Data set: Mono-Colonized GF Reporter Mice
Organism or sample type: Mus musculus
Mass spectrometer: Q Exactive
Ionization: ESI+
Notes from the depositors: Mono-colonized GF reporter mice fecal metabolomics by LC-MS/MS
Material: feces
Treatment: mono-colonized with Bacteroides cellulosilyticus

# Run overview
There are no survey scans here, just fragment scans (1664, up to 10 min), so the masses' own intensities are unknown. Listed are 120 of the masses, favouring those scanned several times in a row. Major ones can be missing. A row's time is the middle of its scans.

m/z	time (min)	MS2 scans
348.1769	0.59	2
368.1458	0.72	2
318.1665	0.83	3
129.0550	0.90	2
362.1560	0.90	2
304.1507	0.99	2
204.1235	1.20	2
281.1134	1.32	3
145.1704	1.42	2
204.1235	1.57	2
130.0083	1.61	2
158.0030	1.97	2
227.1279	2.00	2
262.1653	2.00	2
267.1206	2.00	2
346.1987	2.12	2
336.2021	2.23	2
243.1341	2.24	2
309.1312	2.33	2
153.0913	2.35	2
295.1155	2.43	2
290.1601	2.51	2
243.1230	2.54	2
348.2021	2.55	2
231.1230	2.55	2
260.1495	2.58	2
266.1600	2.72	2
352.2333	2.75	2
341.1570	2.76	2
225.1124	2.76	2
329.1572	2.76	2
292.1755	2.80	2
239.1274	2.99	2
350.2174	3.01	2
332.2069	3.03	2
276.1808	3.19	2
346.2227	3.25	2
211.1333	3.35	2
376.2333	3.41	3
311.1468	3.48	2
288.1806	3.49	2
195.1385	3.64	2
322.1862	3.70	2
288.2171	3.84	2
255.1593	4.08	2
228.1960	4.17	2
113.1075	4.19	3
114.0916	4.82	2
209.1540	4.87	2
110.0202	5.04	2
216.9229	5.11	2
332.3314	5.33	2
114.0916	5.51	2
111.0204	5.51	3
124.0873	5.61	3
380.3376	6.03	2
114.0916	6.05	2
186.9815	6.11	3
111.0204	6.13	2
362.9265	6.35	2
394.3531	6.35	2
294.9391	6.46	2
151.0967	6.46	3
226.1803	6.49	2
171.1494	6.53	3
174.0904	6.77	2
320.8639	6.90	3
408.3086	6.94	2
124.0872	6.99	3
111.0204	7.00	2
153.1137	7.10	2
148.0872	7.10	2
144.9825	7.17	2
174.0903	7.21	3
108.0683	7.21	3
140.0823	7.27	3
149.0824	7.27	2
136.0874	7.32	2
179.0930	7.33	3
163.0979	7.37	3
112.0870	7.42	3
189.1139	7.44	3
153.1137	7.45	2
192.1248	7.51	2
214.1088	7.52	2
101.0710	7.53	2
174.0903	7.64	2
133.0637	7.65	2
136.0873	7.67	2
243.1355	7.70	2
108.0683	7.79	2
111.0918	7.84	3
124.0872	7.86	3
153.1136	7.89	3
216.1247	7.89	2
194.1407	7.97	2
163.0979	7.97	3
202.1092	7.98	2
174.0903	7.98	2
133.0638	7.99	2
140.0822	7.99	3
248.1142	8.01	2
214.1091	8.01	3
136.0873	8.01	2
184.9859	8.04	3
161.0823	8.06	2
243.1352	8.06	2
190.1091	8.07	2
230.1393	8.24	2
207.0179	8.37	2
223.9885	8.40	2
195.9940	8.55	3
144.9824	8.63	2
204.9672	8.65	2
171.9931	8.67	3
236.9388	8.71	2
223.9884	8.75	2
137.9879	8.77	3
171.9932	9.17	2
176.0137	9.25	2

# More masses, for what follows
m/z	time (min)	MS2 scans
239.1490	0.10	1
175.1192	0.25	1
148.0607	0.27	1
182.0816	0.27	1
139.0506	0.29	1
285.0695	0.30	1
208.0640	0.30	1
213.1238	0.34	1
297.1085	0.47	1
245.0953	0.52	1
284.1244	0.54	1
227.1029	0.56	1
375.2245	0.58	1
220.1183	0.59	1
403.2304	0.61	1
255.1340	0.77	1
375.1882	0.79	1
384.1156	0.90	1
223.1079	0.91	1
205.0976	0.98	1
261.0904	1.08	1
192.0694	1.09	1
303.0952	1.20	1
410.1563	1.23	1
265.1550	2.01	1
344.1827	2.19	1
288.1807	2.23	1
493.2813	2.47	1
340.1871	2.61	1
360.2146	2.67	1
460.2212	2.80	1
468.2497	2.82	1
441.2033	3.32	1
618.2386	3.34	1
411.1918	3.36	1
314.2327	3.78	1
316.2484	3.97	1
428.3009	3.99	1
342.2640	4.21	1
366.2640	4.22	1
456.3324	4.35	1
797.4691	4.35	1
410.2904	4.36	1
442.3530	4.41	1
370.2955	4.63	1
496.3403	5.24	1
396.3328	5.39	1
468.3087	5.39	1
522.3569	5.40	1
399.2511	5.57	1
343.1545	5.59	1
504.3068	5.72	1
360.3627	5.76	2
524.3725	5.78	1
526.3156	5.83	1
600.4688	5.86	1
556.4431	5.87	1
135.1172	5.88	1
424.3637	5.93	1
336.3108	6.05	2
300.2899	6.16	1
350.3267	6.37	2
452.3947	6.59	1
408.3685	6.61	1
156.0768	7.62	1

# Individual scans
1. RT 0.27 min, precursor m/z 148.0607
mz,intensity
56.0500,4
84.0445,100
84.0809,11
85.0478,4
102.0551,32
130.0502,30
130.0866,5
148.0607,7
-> Neutral formula C5H9NO4 ([M+H]+); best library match glutamic acid, SMILES NC(CCC(=O)O)C(=O)O. Class: Organic acids and derivatives > Carboxylic acids and derivatives.

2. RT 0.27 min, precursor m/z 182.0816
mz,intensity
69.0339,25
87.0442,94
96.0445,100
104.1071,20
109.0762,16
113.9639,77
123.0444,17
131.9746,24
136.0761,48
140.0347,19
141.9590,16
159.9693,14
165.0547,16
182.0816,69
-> Precursor loses NH3 to 165.0547, C3H6 to 140.0347, CH2O2 to 136.0761. Tentatively Tyrosine, NC(Cc1ccc(O)cc1)C(=O)O (C9H11NO3, [M+H]+). Confidence 0.64.
Possible structures for C9H11NO3 [M+H]+ (probability): Tyrosine, NC(Cc1ccc(O)cc1)C(=O)O: 0.64; not listed: 0.36

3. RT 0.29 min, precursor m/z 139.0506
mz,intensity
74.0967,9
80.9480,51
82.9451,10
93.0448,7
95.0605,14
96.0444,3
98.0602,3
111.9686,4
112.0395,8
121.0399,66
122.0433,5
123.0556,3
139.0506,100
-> Precursor loses H2O to 121.0399, HCN to 112.0395, CO2 to 95.0605, CH2O2 to 93.0448. Fragment formulas: 121.0399 C6H5N2O+, 112.0395 C5H6NO2+, 95.0605 C5H7N2+, 93.0448 C5H5N2+. Tentatively Urocanic acid, O=C(O)C=Cc1cnc[nH]1 (C6H6N2O2, [M+H]+). Confidence 0.65.
Possible structures for C6H6N2O2 [M+H]+ (probability): Urocanic acid, O=C(O)C=Cc1cnc[nH]1: 0.65; 2-methanimidoyl-1H-pyrrole-3-carboxylic acid, N=Cc1[nH]ccc1C(=O)O: 0.04; 2-(1H-pyrimidin-6-ylidene)acetic acid, O=C(O)C=C1C=CN=CN1: 0.04; not listed: 0.27

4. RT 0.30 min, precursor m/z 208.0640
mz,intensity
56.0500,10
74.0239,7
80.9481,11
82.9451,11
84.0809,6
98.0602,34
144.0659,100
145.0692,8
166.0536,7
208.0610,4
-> Tentatively N-Acetylmethionine sulfoxide, CC(=O)NC(CCS(C)=O)C(=O)O (C7H13NO4S, [M+H]+). Confidence 0.65. Class: Carboxylic acids and derivatives.
Possible structures for C7H13NO4S [M+H]+ (probability): N-Acetylmethionine sulfoxide, CC(=O)NC(CCS(C)=O)C(=O)O: 0.65; not listed: 0.35

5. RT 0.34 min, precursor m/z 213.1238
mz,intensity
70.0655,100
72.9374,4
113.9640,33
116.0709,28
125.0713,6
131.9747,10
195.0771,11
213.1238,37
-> [M+H]+ of C10H16N2O3; a weak lead is Pro-Pro, O=C(O)C1CCCN1C(=O)C1CCCN1 or something close to it. Confidence 0.69. Class: Carboxylic acids and derivatives.

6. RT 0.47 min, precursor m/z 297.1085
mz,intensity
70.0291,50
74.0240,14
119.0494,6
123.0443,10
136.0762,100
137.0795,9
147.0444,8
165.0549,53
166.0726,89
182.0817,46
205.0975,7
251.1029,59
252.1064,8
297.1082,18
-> Precursor loses CH2O2 to 251.1029. Tentatively NC(CC(=O)NC(Cc1ccc(O)cc1)C(=O)O)C(=O)O (C13H16N2O6, [M+H]+). Confidence 0.62.
Possible structures for C13H16N2O6 [M+H]+ (probability): NC(CC(=O)NC(Cc1ccc(O)cc1)C(=O)O)C(=O)O: 0.62; Aspartyltyrosine, NC(CC(=O)O)C(=O)NC(Cc1ccc(O)cc1)C(=O)O: 0.09; not listed: 0.29

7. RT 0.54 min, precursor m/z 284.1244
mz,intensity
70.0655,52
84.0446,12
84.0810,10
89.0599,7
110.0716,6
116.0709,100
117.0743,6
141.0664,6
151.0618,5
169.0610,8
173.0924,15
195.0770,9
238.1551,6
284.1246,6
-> Assigned product ions: 173.0924 C7H13N2O3+, 116.0709 C5H10NO2+, 84.0446 C4H6NO+, 70.0655 C4H8N+. [M+H]+ of C12H17N3O5; a weak lead is O=C1CCC(C(=O)NCC(=O)N2CCCC2C(=O)O)N1 or something close to it. Confidence 0.63.

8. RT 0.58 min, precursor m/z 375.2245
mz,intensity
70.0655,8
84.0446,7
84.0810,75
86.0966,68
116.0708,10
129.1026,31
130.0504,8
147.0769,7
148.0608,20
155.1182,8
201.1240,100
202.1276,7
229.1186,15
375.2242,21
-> Assigned product ions: 201.1240 C9H17N2O3+, 86.0966 C5H12N+, 84.0810 C5H10N+. [M+H]+ of C16H30N4O6; a weak lead is Lys-Ile-Asp, CCC(C)C(NC(=O)C(N)CCCCN)C(=O)NC(CC(=O)O)C(=O)O or something close to it. Confidence 0.52.

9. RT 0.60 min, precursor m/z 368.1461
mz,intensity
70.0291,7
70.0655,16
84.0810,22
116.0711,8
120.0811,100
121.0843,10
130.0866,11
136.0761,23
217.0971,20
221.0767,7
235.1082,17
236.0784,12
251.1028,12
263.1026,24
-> [M+H]+ of C16H21N3O7; probably Phe-Asp-Ser, NC(Cc1ccccc1)C(=O)NC(CC(=O)O)C(=O)NC(CO)C(=O)O or a near isomer. Confidence 0.73. Class: Polypeptides.

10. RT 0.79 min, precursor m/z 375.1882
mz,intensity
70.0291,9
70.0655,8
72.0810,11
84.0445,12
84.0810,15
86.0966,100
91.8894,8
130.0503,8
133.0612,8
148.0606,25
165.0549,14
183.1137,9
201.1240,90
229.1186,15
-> Assigned ions: 201.1240 C9H17N2O3+, 148.0606 C5H10NO4+, 86.0966 C5H12N+. [M+H]+ of C15H26N4O7; a weak lead is Leu-Asn-Glu, CC(C)CC(N)C(=O)NC(CC(N)=O)C(=O)NC(CCC(=O)O)C(=O)O or something close to it. Confidence 0.52.

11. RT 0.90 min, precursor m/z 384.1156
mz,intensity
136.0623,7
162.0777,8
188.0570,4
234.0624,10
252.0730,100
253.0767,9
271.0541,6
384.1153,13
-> Fragments: 188.0570 C8H6N5O+, 162.0777 C7H8N5+, 136.0623 C5H6N5+. [M+H]+ of S-N6-succinyladenosine (C14H17N5O8); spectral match. O=C(O)CC(Nc1ncnc2c1ncn2C1OC(CO)C(O)C1O)C(=O)O

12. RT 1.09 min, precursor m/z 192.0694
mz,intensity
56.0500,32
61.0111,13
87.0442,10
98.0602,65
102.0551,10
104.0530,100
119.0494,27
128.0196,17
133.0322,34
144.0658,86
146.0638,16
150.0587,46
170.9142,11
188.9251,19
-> [M+H]+ of C7H13NO3S. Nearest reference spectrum N-acetyl-dl-methionine, CSCCC(NC(C)=O)C(=O)O; the fit is partial, so an isomer is as likely. The isomer CCCC(=O)NC(CS)C(=O)O fits about as well.

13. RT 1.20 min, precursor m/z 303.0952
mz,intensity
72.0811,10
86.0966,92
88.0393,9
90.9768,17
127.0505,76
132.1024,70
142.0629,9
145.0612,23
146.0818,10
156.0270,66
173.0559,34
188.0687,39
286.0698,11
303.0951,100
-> Precursor loses NH3 to 286.0698. [M+Na]+ of C13H16N2O5; a weak lead is Asp-Phe, NC(CC(=O)O)C(=O)NC(Cc1ccccc1)C(=O)O or something close to it. Confidence 0.64.

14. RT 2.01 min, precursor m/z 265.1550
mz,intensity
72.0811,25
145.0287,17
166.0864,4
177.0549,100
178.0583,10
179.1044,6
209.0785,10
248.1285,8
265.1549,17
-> Level 3: C14H20N2O3 | [M+H]+ | Feruloylputrescine or isomer | c1cc(C=CC(=O)NCCCCN)cc(OC)c1O

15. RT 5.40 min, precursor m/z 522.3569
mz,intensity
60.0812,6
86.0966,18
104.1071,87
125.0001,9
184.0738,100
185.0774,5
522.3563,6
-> Fragments: 184.0738 C5H15NO4P+, 125.0001 C2H6O4P+, 104.1071 C5H14NO+, 86.0966 C5H12N+. Fragments are those of a lysophosphatidylcholine. Mass fits LPC 18:1, C26H52NO7P, as [M+H]+. The chain is known only by its carbons and double bonds.

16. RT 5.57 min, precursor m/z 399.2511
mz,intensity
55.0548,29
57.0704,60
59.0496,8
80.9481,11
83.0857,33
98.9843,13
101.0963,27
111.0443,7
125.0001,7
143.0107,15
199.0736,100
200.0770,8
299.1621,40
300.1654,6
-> C18H39O7P, seen as [M+H]+; assigned to Tri(butoxyethyl)phosphate, CCCCOCCOP(=O)(OCCOCCCC)OCCOCCCC. Confidence 0.94. Class: Organic phosphoric acids and derivatives.
Possible structures for C18H39O7P [M+H]+ (probability): Tri(butoxyethyl)phosphate, CCCCOCCOP(=O)(OCCOCCCC)OCCOCCCC: 0.94; not listed: 0.06

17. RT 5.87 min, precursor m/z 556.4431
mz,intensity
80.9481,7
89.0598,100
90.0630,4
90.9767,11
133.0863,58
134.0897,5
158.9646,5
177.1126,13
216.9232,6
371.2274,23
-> Assigned ions: 371.2274 C16H35O9+, 177.1126 C8H17O4+, 133.0863 C6H13O3+, 89.0598 C4H9O2+. [M+NH4]+ of C28H58O9; probably Octaethylene glycol monododecyl ether, CCCCCCCCCCCCOCCOCCOCCOCCOCCOCCOCCOCCO or a near isomer. Confidence 0.73. Class: Organooxygen compounds.

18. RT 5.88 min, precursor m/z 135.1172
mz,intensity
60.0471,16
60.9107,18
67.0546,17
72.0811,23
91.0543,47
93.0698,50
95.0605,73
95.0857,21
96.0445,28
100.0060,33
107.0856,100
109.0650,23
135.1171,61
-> Precursor loses C2H4 to 107.0856, C3H6 to 93.0698, C5H8 to 67.0546. Tentatively Carveol, C=C(C)C1CC=C(C)C(O)C1 (C10H16O, [M+H-H2O]+). Confidence 0.51.
Possible structures for C10H16O [M+H-H2O]+ (probability): Carveol, C=C(C)C1CC=C(C)C(O)C1: 0.51; Perillyl alcohol, C=C(C)C1CC=C(CO)CC1: 0.05; not listed: 0.44

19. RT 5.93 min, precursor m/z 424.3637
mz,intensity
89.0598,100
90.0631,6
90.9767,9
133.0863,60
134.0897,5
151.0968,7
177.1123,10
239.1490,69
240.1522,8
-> [M+NH4]+ of C22H46O6; probably Laureth-5, CCCCCCCCCCCCOCCOCCOCCOCCOCCO or a near isomer. Confidence 0.78. Class: Organooxygen compounds.
Possible structures for C22H46O6 [M+NH4]+ (probability): Laureth-5, CCCCCCCCCCCCOCCOCCOCCOCCOCCO: 0.49; CCCCCCCCCCC(C)OCCOCCOCCOCCOCCO: 0.17; CCCCCCCCCC(CC)OCCOCCOCCOCCOCCO: 0.09; CCCCCCCC(CCCC)OCCOCCOCCOCCOCCO: 0.04; not listed: 0.21

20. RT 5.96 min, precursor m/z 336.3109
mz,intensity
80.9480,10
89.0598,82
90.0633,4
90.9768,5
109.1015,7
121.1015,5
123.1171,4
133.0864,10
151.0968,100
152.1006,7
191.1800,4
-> Assigned product ions: 151.0968 C6H15O4+, 123.1171 C9H15+, 121.1015 C9H13+, 109.1015 C8H13+. [M+NH4]+ of C18H38O4; probably Triethylene Glycol Monododecyl Ether, CCCCCCCCCCCCOCCOCCOCCO or a near isomer. Confidence 0.77. Class: Organooxygen compounds.

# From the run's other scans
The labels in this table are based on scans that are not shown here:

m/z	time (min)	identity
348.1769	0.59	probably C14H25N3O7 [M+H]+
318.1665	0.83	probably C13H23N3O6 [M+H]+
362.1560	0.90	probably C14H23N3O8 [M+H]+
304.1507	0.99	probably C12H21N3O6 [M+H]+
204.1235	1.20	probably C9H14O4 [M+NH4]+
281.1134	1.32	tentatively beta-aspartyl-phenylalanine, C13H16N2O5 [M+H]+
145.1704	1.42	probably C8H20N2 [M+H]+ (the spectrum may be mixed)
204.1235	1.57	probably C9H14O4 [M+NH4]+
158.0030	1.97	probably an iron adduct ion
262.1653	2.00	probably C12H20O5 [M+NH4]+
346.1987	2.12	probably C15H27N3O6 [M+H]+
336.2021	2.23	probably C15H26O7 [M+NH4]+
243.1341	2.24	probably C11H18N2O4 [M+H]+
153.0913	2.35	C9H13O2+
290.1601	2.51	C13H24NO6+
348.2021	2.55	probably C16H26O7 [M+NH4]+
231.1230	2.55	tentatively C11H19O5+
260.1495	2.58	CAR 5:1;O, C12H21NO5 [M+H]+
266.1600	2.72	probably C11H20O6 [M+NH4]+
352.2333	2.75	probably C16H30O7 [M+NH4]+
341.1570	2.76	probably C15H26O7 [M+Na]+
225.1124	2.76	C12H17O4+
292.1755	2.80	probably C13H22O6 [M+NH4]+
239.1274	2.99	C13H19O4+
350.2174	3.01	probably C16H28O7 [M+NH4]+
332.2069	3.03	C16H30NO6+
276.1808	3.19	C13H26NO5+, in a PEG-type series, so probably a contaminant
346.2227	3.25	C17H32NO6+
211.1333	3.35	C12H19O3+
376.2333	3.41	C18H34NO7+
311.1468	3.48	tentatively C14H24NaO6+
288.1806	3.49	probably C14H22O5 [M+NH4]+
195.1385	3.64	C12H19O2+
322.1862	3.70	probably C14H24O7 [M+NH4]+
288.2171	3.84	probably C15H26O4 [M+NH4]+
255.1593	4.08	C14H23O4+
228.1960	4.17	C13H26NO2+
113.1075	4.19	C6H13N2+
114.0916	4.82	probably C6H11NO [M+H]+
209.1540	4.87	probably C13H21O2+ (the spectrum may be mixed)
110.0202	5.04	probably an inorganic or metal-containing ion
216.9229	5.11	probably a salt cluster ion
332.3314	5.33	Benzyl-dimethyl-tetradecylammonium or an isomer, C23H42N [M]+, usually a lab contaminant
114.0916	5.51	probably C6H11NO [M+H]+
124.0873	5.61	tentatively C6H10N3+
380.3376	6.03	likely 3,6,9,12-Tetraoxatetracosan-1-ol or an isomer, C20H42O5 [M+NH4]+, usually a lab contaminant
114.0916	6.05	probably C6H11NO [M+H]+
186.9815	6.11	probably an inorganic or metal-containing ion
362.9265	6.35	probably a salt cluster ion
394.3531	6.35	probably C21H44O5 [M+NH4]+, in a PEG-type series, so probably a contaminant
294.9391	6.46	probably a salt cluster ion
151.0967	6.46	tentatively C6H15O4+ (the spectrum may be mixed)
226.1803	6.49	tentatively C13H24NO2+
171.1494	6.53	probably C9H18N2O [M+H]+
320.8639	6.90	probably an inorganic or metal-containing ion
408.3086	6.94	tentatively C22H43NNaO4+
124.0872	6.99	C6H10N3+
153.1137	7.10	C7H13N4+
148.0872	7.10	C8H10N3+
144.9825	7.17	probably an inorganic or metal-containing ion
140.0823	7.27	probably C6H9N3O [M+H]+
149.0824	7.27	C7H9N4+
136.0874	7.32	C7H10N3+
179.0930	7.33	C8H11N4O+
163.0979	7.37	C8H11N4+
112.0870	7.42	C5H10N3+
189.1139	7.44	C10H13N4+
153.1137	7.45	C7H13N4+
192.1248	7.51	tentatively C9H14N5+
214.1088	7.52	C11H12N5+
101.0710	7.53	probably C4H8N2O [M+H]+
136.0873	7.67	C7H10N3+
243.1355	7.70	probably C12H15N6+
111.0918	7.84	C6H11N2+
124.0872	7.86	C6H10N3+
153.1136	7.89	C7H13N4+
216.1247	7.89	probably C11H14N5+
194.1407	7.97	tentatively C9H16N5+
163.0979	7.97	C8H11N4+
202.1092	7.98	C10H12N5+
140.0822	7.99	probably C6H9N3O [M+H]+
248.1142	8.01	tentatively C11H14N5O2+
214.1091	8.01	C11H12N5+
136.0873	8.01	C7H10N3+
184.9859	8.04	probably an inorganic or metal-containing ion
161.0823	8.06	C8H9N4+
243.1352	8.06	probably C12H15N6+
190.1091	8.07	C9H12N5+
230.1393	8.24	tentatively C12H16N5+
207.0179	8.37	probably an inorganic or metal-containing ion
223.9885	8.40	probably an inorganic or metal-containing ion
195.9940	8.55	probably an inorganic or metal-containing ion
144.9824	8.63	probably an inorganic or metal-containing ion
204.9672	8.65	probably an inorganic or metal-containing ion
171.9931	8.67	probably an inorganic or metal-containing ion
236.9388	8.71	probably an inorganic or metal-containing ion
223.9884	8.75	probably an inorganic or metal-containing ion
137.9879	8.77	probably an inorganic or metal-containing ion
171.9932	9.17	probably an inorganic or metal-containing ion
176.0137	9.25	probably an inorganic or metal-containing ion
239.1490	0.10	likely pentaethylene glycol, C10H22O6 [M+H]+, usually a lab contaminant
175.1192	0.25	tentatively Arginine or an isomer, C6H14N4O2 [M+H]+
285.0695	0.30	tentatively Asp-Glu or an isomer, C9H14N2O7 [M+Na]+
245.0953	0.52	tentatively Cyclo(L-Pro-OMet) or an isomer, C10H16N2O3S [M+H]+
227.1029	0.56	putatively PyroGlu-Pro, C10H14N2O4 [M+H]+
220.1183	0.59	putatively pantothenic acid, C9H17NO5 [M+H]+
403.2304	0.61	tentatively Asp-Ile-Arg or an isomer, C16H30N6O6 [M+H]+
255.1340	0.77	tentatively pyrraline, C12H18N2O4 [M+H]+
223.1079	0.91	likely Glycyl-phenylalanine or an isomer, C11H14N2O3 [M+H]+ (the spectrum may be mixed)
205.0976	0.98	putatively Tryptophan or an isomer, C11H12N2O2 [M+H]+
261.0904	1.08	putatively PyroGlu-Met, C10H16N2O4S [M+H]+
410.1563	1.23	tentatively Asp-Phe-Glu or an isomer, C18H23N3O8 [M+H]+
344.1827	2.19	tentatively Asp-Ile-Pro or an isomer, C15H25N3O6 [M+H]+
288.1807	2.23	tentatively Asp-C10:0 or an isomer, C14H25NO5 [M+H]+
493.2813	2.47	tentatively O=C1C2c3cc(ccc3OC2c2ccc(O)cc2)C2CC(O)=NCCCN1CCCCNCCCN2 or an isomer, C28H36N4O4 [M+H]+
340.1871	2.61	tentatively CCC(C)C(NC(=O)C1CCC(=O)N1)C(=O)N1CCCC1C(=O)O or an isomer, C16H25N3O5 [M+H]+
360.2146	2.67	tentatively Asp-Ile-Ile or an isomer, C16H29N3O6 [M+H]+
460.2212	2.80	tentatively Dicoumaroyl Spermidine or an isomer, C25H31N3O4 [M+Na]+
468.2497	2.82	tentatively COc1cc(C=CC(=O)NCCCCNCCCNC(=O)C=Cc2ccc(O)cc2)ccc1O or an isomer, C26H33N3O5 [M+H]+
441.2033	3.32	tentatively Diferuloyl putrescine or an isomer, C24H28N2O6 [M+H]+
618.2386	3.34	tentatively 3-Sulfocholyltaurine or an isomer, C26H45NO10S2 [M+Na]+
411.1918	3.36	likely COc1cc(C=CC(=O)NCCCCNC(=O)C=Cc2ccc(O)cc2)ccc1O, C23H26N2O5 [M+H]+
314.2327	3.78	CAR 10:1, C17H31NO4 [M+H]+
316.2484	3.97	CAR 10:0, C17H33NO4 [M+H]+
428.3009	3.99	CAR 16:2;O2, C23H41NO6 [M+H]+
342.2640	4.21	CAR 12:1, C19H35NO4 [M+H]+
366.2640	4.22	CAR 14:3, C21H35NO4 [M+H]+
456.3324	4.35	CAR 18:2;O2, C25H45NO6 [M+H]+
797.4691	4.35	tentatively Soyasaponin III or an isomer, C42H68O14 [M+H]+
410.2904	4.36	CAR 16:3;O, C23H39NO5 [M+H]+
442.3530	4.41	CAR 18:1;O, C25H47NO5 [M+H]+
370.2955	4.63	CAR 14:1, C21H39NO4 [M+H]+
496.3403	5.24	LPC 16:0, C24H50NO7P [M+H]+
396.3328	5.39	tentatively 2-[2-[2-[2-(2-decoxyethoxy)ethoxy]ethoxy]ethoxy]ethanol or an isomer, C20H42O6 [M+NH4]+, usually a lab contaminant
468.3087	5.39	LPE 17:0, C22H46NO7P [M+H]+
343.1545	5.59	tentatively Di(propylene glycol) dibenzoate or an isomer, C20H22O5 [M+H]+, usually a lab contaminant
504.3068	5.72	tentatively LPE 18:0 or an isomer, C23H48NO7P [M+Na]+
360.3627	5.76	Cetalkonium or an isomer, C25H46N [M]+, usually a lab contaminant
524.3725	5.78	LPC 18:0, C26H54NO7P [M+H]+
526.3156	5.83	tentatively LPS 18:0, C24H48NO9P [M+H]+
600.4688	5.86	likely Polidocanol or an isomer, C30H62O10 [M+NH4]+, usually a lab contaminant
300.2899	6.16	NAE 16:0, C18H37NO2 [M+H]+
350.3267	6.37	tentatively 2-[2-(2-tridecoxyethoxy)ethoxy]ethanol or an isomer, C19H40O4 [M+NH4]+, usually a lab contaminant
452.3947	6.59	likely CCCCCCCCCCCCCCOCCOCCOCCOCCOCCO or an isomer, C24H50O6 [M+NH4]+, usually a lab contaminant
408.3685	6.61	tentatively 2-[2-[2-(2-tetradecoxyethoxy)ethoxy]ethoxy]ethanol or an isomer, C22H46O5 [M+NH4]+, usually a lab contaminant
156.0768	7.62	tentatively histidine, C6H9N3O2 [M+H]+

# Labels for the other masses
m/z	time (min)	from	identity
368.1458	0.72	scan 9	likely Phe-Asp-Ser or an isomer, C16H21N3O7 [M+H]+
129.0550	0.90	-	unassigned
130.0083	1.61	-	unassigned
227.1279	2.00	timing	probably [M+H-H2O]+ of the molecule that gives 262.1653 (C12H20O5)
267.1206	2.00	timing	probably [M+Na]+ of the molecule that gives 262.1653 (C12H20O5)
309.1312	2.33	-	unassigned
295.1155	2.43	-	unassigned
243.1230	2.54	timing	probably [M+H-NH3]+ of the molecule that gives 260.1495 (CAR 5:1;O)
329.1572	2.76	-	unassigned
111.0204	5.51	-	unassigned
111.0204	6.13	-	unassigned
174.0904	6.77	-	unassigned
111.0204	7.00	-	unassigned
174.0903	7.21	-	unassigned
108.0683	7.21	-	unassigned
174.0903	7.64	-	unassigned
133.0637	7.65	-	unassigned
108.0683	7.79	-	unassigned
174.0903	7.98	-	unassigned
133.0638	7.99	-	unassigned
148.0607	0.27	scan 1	putatively glutamic acid, C5H9NO4 [M+H]+
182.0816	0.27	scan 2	tentatively Tyrosine, C9H11NO3 [M+H]+
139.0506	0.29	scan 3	tentatively Urocanic acid, C6H6N2O2 [M+H]+
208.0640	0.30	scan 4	tentatively N-Acetylmethionine sulfoxide, C7H13NO4S [M+H]+
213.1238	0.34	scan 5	tentatively Pro-Pro or an isomer, C10H16N2O3 [M+H]+
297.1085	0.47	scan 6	tentatively NC(CC(=O)NC(Cc1ccc(O)cc1)C(=O)O)C(=O)O, C13H16N2O6 [M+H]+
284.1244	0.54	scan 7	tentatively O=C1CCC(C(=O)NCC(=O)N2CCCC2C(=O)O)N1 or an isomer, C12H17N3O5 [M+H]+
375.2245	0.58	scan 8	tentatively Lys-Ile-Asp or an isomer, C16H30N4O6 [M+H]+
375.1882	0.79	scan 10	tentatively Leu-Asn-Glu or an isomer, C15H26N4O7 [M+H]+
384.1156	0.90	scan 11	putatively S-N6-succinyladenosine, C14H17N5O8 [M+H]+
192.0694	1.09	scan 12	tentatively N-acetyl-dl-methionine or an isomer, C7H13NO3S [M+H]+
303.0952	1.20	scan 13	tentatively Asp-Phe or an isomer, C13H16N2O5 [M+Na]+
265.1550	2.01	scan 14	tentatively Feruloylputrescine or an isomer, C14H20N2O3 [M+H]+
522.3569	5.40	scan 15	LPC 18:1, C26H52NO7P [M+H]+
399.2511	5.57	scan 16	Tri(butoxyethyl)phosphate, C18H39O7P [M+H]+, usually a lab contaminant
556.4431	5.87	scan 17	likely Octaethylene glycol monododecyl ether or an isomer, C28H58O9 [M+NH4]+, usually a lab contaminant
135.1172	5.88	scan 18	tentatively Carveol, C10H16O [M+H-H2O]+
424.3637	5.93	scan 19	likely Laureth-5 or an isomer, C22H46O6 [M+NH4]+, usually a lab contaminant
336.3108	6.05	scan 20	likely Triethylene Glycol Monododecyl Ether or an isomer, C18H38O4 [M+NH4]+, usually a lab contaminant

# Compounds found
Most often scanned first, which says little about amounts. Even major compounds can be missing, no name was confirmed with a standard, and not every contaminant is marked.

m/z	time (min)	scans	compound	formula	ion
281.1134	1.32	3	tentatively beta-aspartyl-phenylalanine	C13H16N2O5	[M+H]+
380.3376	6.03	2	likely 3,6,9,12-Tetraoxatetracosan-1-ol or an isomer, usually a lab contaminant	C20H42O5	[M+NH4]+
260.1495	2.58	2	CAR 5:1;O	C12H21NO5	[M+H]+
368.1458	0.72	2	likely Phe-Asp-Ser or an isomer	C16H21N3O7	[M+H]+
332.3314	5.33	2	Benzyl-dimethyl-tetradecylammonium or an isomer, usually a lab contaminant	C23H42N	[M]+
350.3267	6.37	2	tentatively 2-[2-(2-tridecoxyethoxy)ethoxy]ethanol or an isomer, usually a lab contaminant	C19H40O4	[M+NH4]+
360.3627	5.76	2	Cetalkonium or an isomer, usually a lab contaminant	C25H46N	[M]+
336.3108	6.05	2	likely Triethylene Glycol Monododecyl Ether or an isomer, usually a lab contaminant	C18H38O4	[M+NH4]+
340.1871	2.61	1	tentatively CCC(C)C(NC(=O)C1CCC(=O)N1)C(=O)N1CCCC1C(=O)O or an isomer	C16H25N3O5	[M+H]+
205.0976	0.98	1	putatively Tryptophan or an isomer	C11H12N2O2	[M+H]+
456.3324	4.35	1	CAR 18:2;O2	C25H45NO6	[M+H]+
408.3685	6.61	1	tentatively 2-[2-[2-(2-tetradecoxyethoxy)ethoxy]ethoxy]ethanol or an isomer, usually a lab contaminant	C22H46O5	[M+NH4]+
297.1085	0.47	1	tentatively NC(CC(=O)NC(Cc1ccc(O)cc1)C(=O)O)C(=O)O	C13H16N2O6	[M+H]+
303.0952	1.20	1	tentatively Asp-Phe or an isomer	C13H16N2O5	[M+Na]+
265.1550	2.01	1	tentatively Feruloylputrescine or an isomer	C14H20N2O3	[M+H]+
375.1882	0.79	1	tentatively Leu-Asn-Glu or an isomer	C15H26N4O7	[M+H]+
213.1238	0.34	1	tentatively Pro-Pro or an isomer	C10H16N2O3	[M+H]+
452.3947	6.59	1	likely CCCCCCCCCCCCCCOCCOCCOCCOCCOCCO or an isomer, usually a lab contaminant	C24H50O6	[M+NH4]+
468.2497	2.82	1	tentatively COc1cc(C=CC(=O)NCCCCNCCCNC(=O)C=Cc2ccc(O)cc2)ccc1O or an isomer	C26H33N3O5	[M+H]+
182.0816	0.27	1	tentatively Tyrosine	C9H11NO3	[M+H]+
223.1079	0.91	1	likely Glycyl-phenylalanine or an isomer (the spectrum may be mixed)	C11H14N2O3	[M+H]+
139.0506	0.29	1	tentatively Urocanic acid	C6H6N2O2	[M+H]+
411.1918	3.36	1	likely COc1cc(C=CC(=O)NCCCCNC(=O)C=Cc2ccc(O)cc2)ccc1O	C23H26N2O5	[M+H]+
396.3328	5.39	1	tentatively 2-[2-[2-[2-(2-decoxyethoxy)ethoxy]ethoxy]ethoxy]ethanol or an isomer, usually a lab contaminant	C20H42O6	[M+NH4]+
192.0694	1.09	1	tentatively N-acetyl-dl-methionine or an isomer	C7H13NO3S	[M+H]+
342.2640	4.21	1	CAR 12:1	C19H35NO4	[M+H]+
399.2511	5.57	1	Tri(butoxyethyl)phosphate, usually a lab contaminant	C18H39O7P	[M+H]+
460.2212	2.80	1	tentatively Dicoumaroyl Spermidine or an isomer	C25H31N3O4	[M+Na]+
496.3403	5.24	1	LPC 16:0	C24H50NO7P	[M+H]+
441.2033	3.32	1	tentatively Diferuloyl putrescine or an isomer	C24H28N2O6	[M+H]+
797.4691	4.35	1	tentatively Soyasaponin III or an isomer	C42H68O14	[M+H]+
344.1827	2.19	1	tentatively Asp-Ile-Pro or an isomer	C15H25N3O6	[M+H]+
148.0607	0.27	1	putatively glutamic acid	C5H9NO4	[M+H]+
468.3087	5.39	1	LPE 17:0	C22H46NO7P	[M+H]+
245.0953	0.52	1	tentatively Cyclo(L-Pro-OMet) or an isomer	C10H16N2O3S	[M+H]+
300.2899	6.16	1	NAE 16:0	C18H37NO2	[M+H]+
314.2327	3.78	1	CAR 10:1	C17H31NO4	[M+H]+
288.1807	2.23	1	tentatively Asp-C10:0 or an isomer	C14H25NO5	[M+H]+
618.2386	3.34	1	tentatively 3-Sulfocholyltaurine or an isomer	C26H45NO10S2	[M+Na]+
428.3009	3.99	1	CAR 16:2;O2	C23H41NO6	[M+H]+
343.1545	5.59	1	tentatively Di(propylene glycol) dibenzoate or an isomer, usually a lab contaminant	C20H22O5	[M+H]+
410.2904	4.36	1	CAR 16:3;O	C23H39NO5	[M+H]+
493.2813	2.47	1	tentatively O=C1C2c3cc(ccc3OC2c2ccc(O)cc2)C2CC(O)=NCCCN1CCCCNCCCN2 or an isomer	C28H36N4O4	[M+H]+
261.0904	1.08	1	putatively PyroGlu-Met	C10H16N2O4S	[M+H]+
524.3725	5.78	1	LPC 18:0	C26H54NO7P	[M+H]+
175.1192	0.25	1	tentatively Arginine or an isomer	C6H14N4O2	[M+H]+
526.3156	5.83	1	tentatively LPS 18:0	C24H48NO9P	[M+H]+
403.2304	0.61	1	tentatively Asp-Ile-Arg or an isomer	C16H30N6O6	[M+H]+
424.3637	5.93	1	likely Laureth-5 or an isomer, usually a lab contaminant	C22H46O6	[M+NH4]+
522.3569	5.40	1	LPC 18:1	C26H52NO7P	[M+H]+
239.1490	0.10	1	likely pentaethylene glycol, usually a lab contaminant	C10H22O6	[M+H]+
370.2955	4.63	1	CAR 14:1	C21H39NO4	[M+H]+
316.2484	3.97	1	CAR 10:0	C17H33NO4	[M+H]+
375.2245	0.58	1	tentatively Lys-Ile-Asp or an isomer	C16H30N4O6	[M+H]+
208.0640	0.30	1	tentatively N-Acetylmethionine sulfoxide	C7H13NO4S	[M+H]+
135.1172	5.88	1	tentatively Carveol	C10H16O	[M+H-H2O]+
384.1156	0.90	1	putatively S-N6-succinyladenosine	C14H17N5O8	[M+H]+
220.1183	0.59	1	putatively pantothenic acid	C9H17NO5	[M+H]+
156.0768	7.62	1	tentatively histidine	C6H9N3O2	[M+H]+
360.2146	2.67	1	tentatively Asp-Ile-Ile or an isomer	C16H29N3O6	[M+H]+
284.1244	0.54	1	tentatively O=C1CCC(C(=O)NCC(=O)N2CCCC2C(=O)O)N1 or an isomer	C12H17N3O5	[M+H]+
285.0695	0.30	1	tentatively Asp-Glu or an isomer	C9H14N2O7	[M+Na]+
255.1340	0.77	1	tentatively pyrraline	C12H18N2O4	[M+H]+
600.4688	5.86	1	likely Polidocanol or an isomer, usually a lab contaminant	C30H62O10	[M+NH4]+
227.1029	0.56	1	putatively PyroGlu-Pro	C10H14N2O4	[M+H]+
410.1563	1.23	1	tentatively Asp-Phe-Glu or an isomer	C18H23N3O8	[M+H]+
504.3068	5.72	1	tentatively LPE 18:0 or an isomer	C23H48NO7P	[M+Na]+
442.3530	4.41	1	CAR 18:1;O	C25H47NO5	[M+H]+
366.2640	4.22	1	CAR 14:3	C21H35NO4	[M+H]+
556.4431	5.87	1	likely Octaethylene glycol monododecyl ether or an isomer, usually a lab contaminant	C28H58O9	[M+NH4]+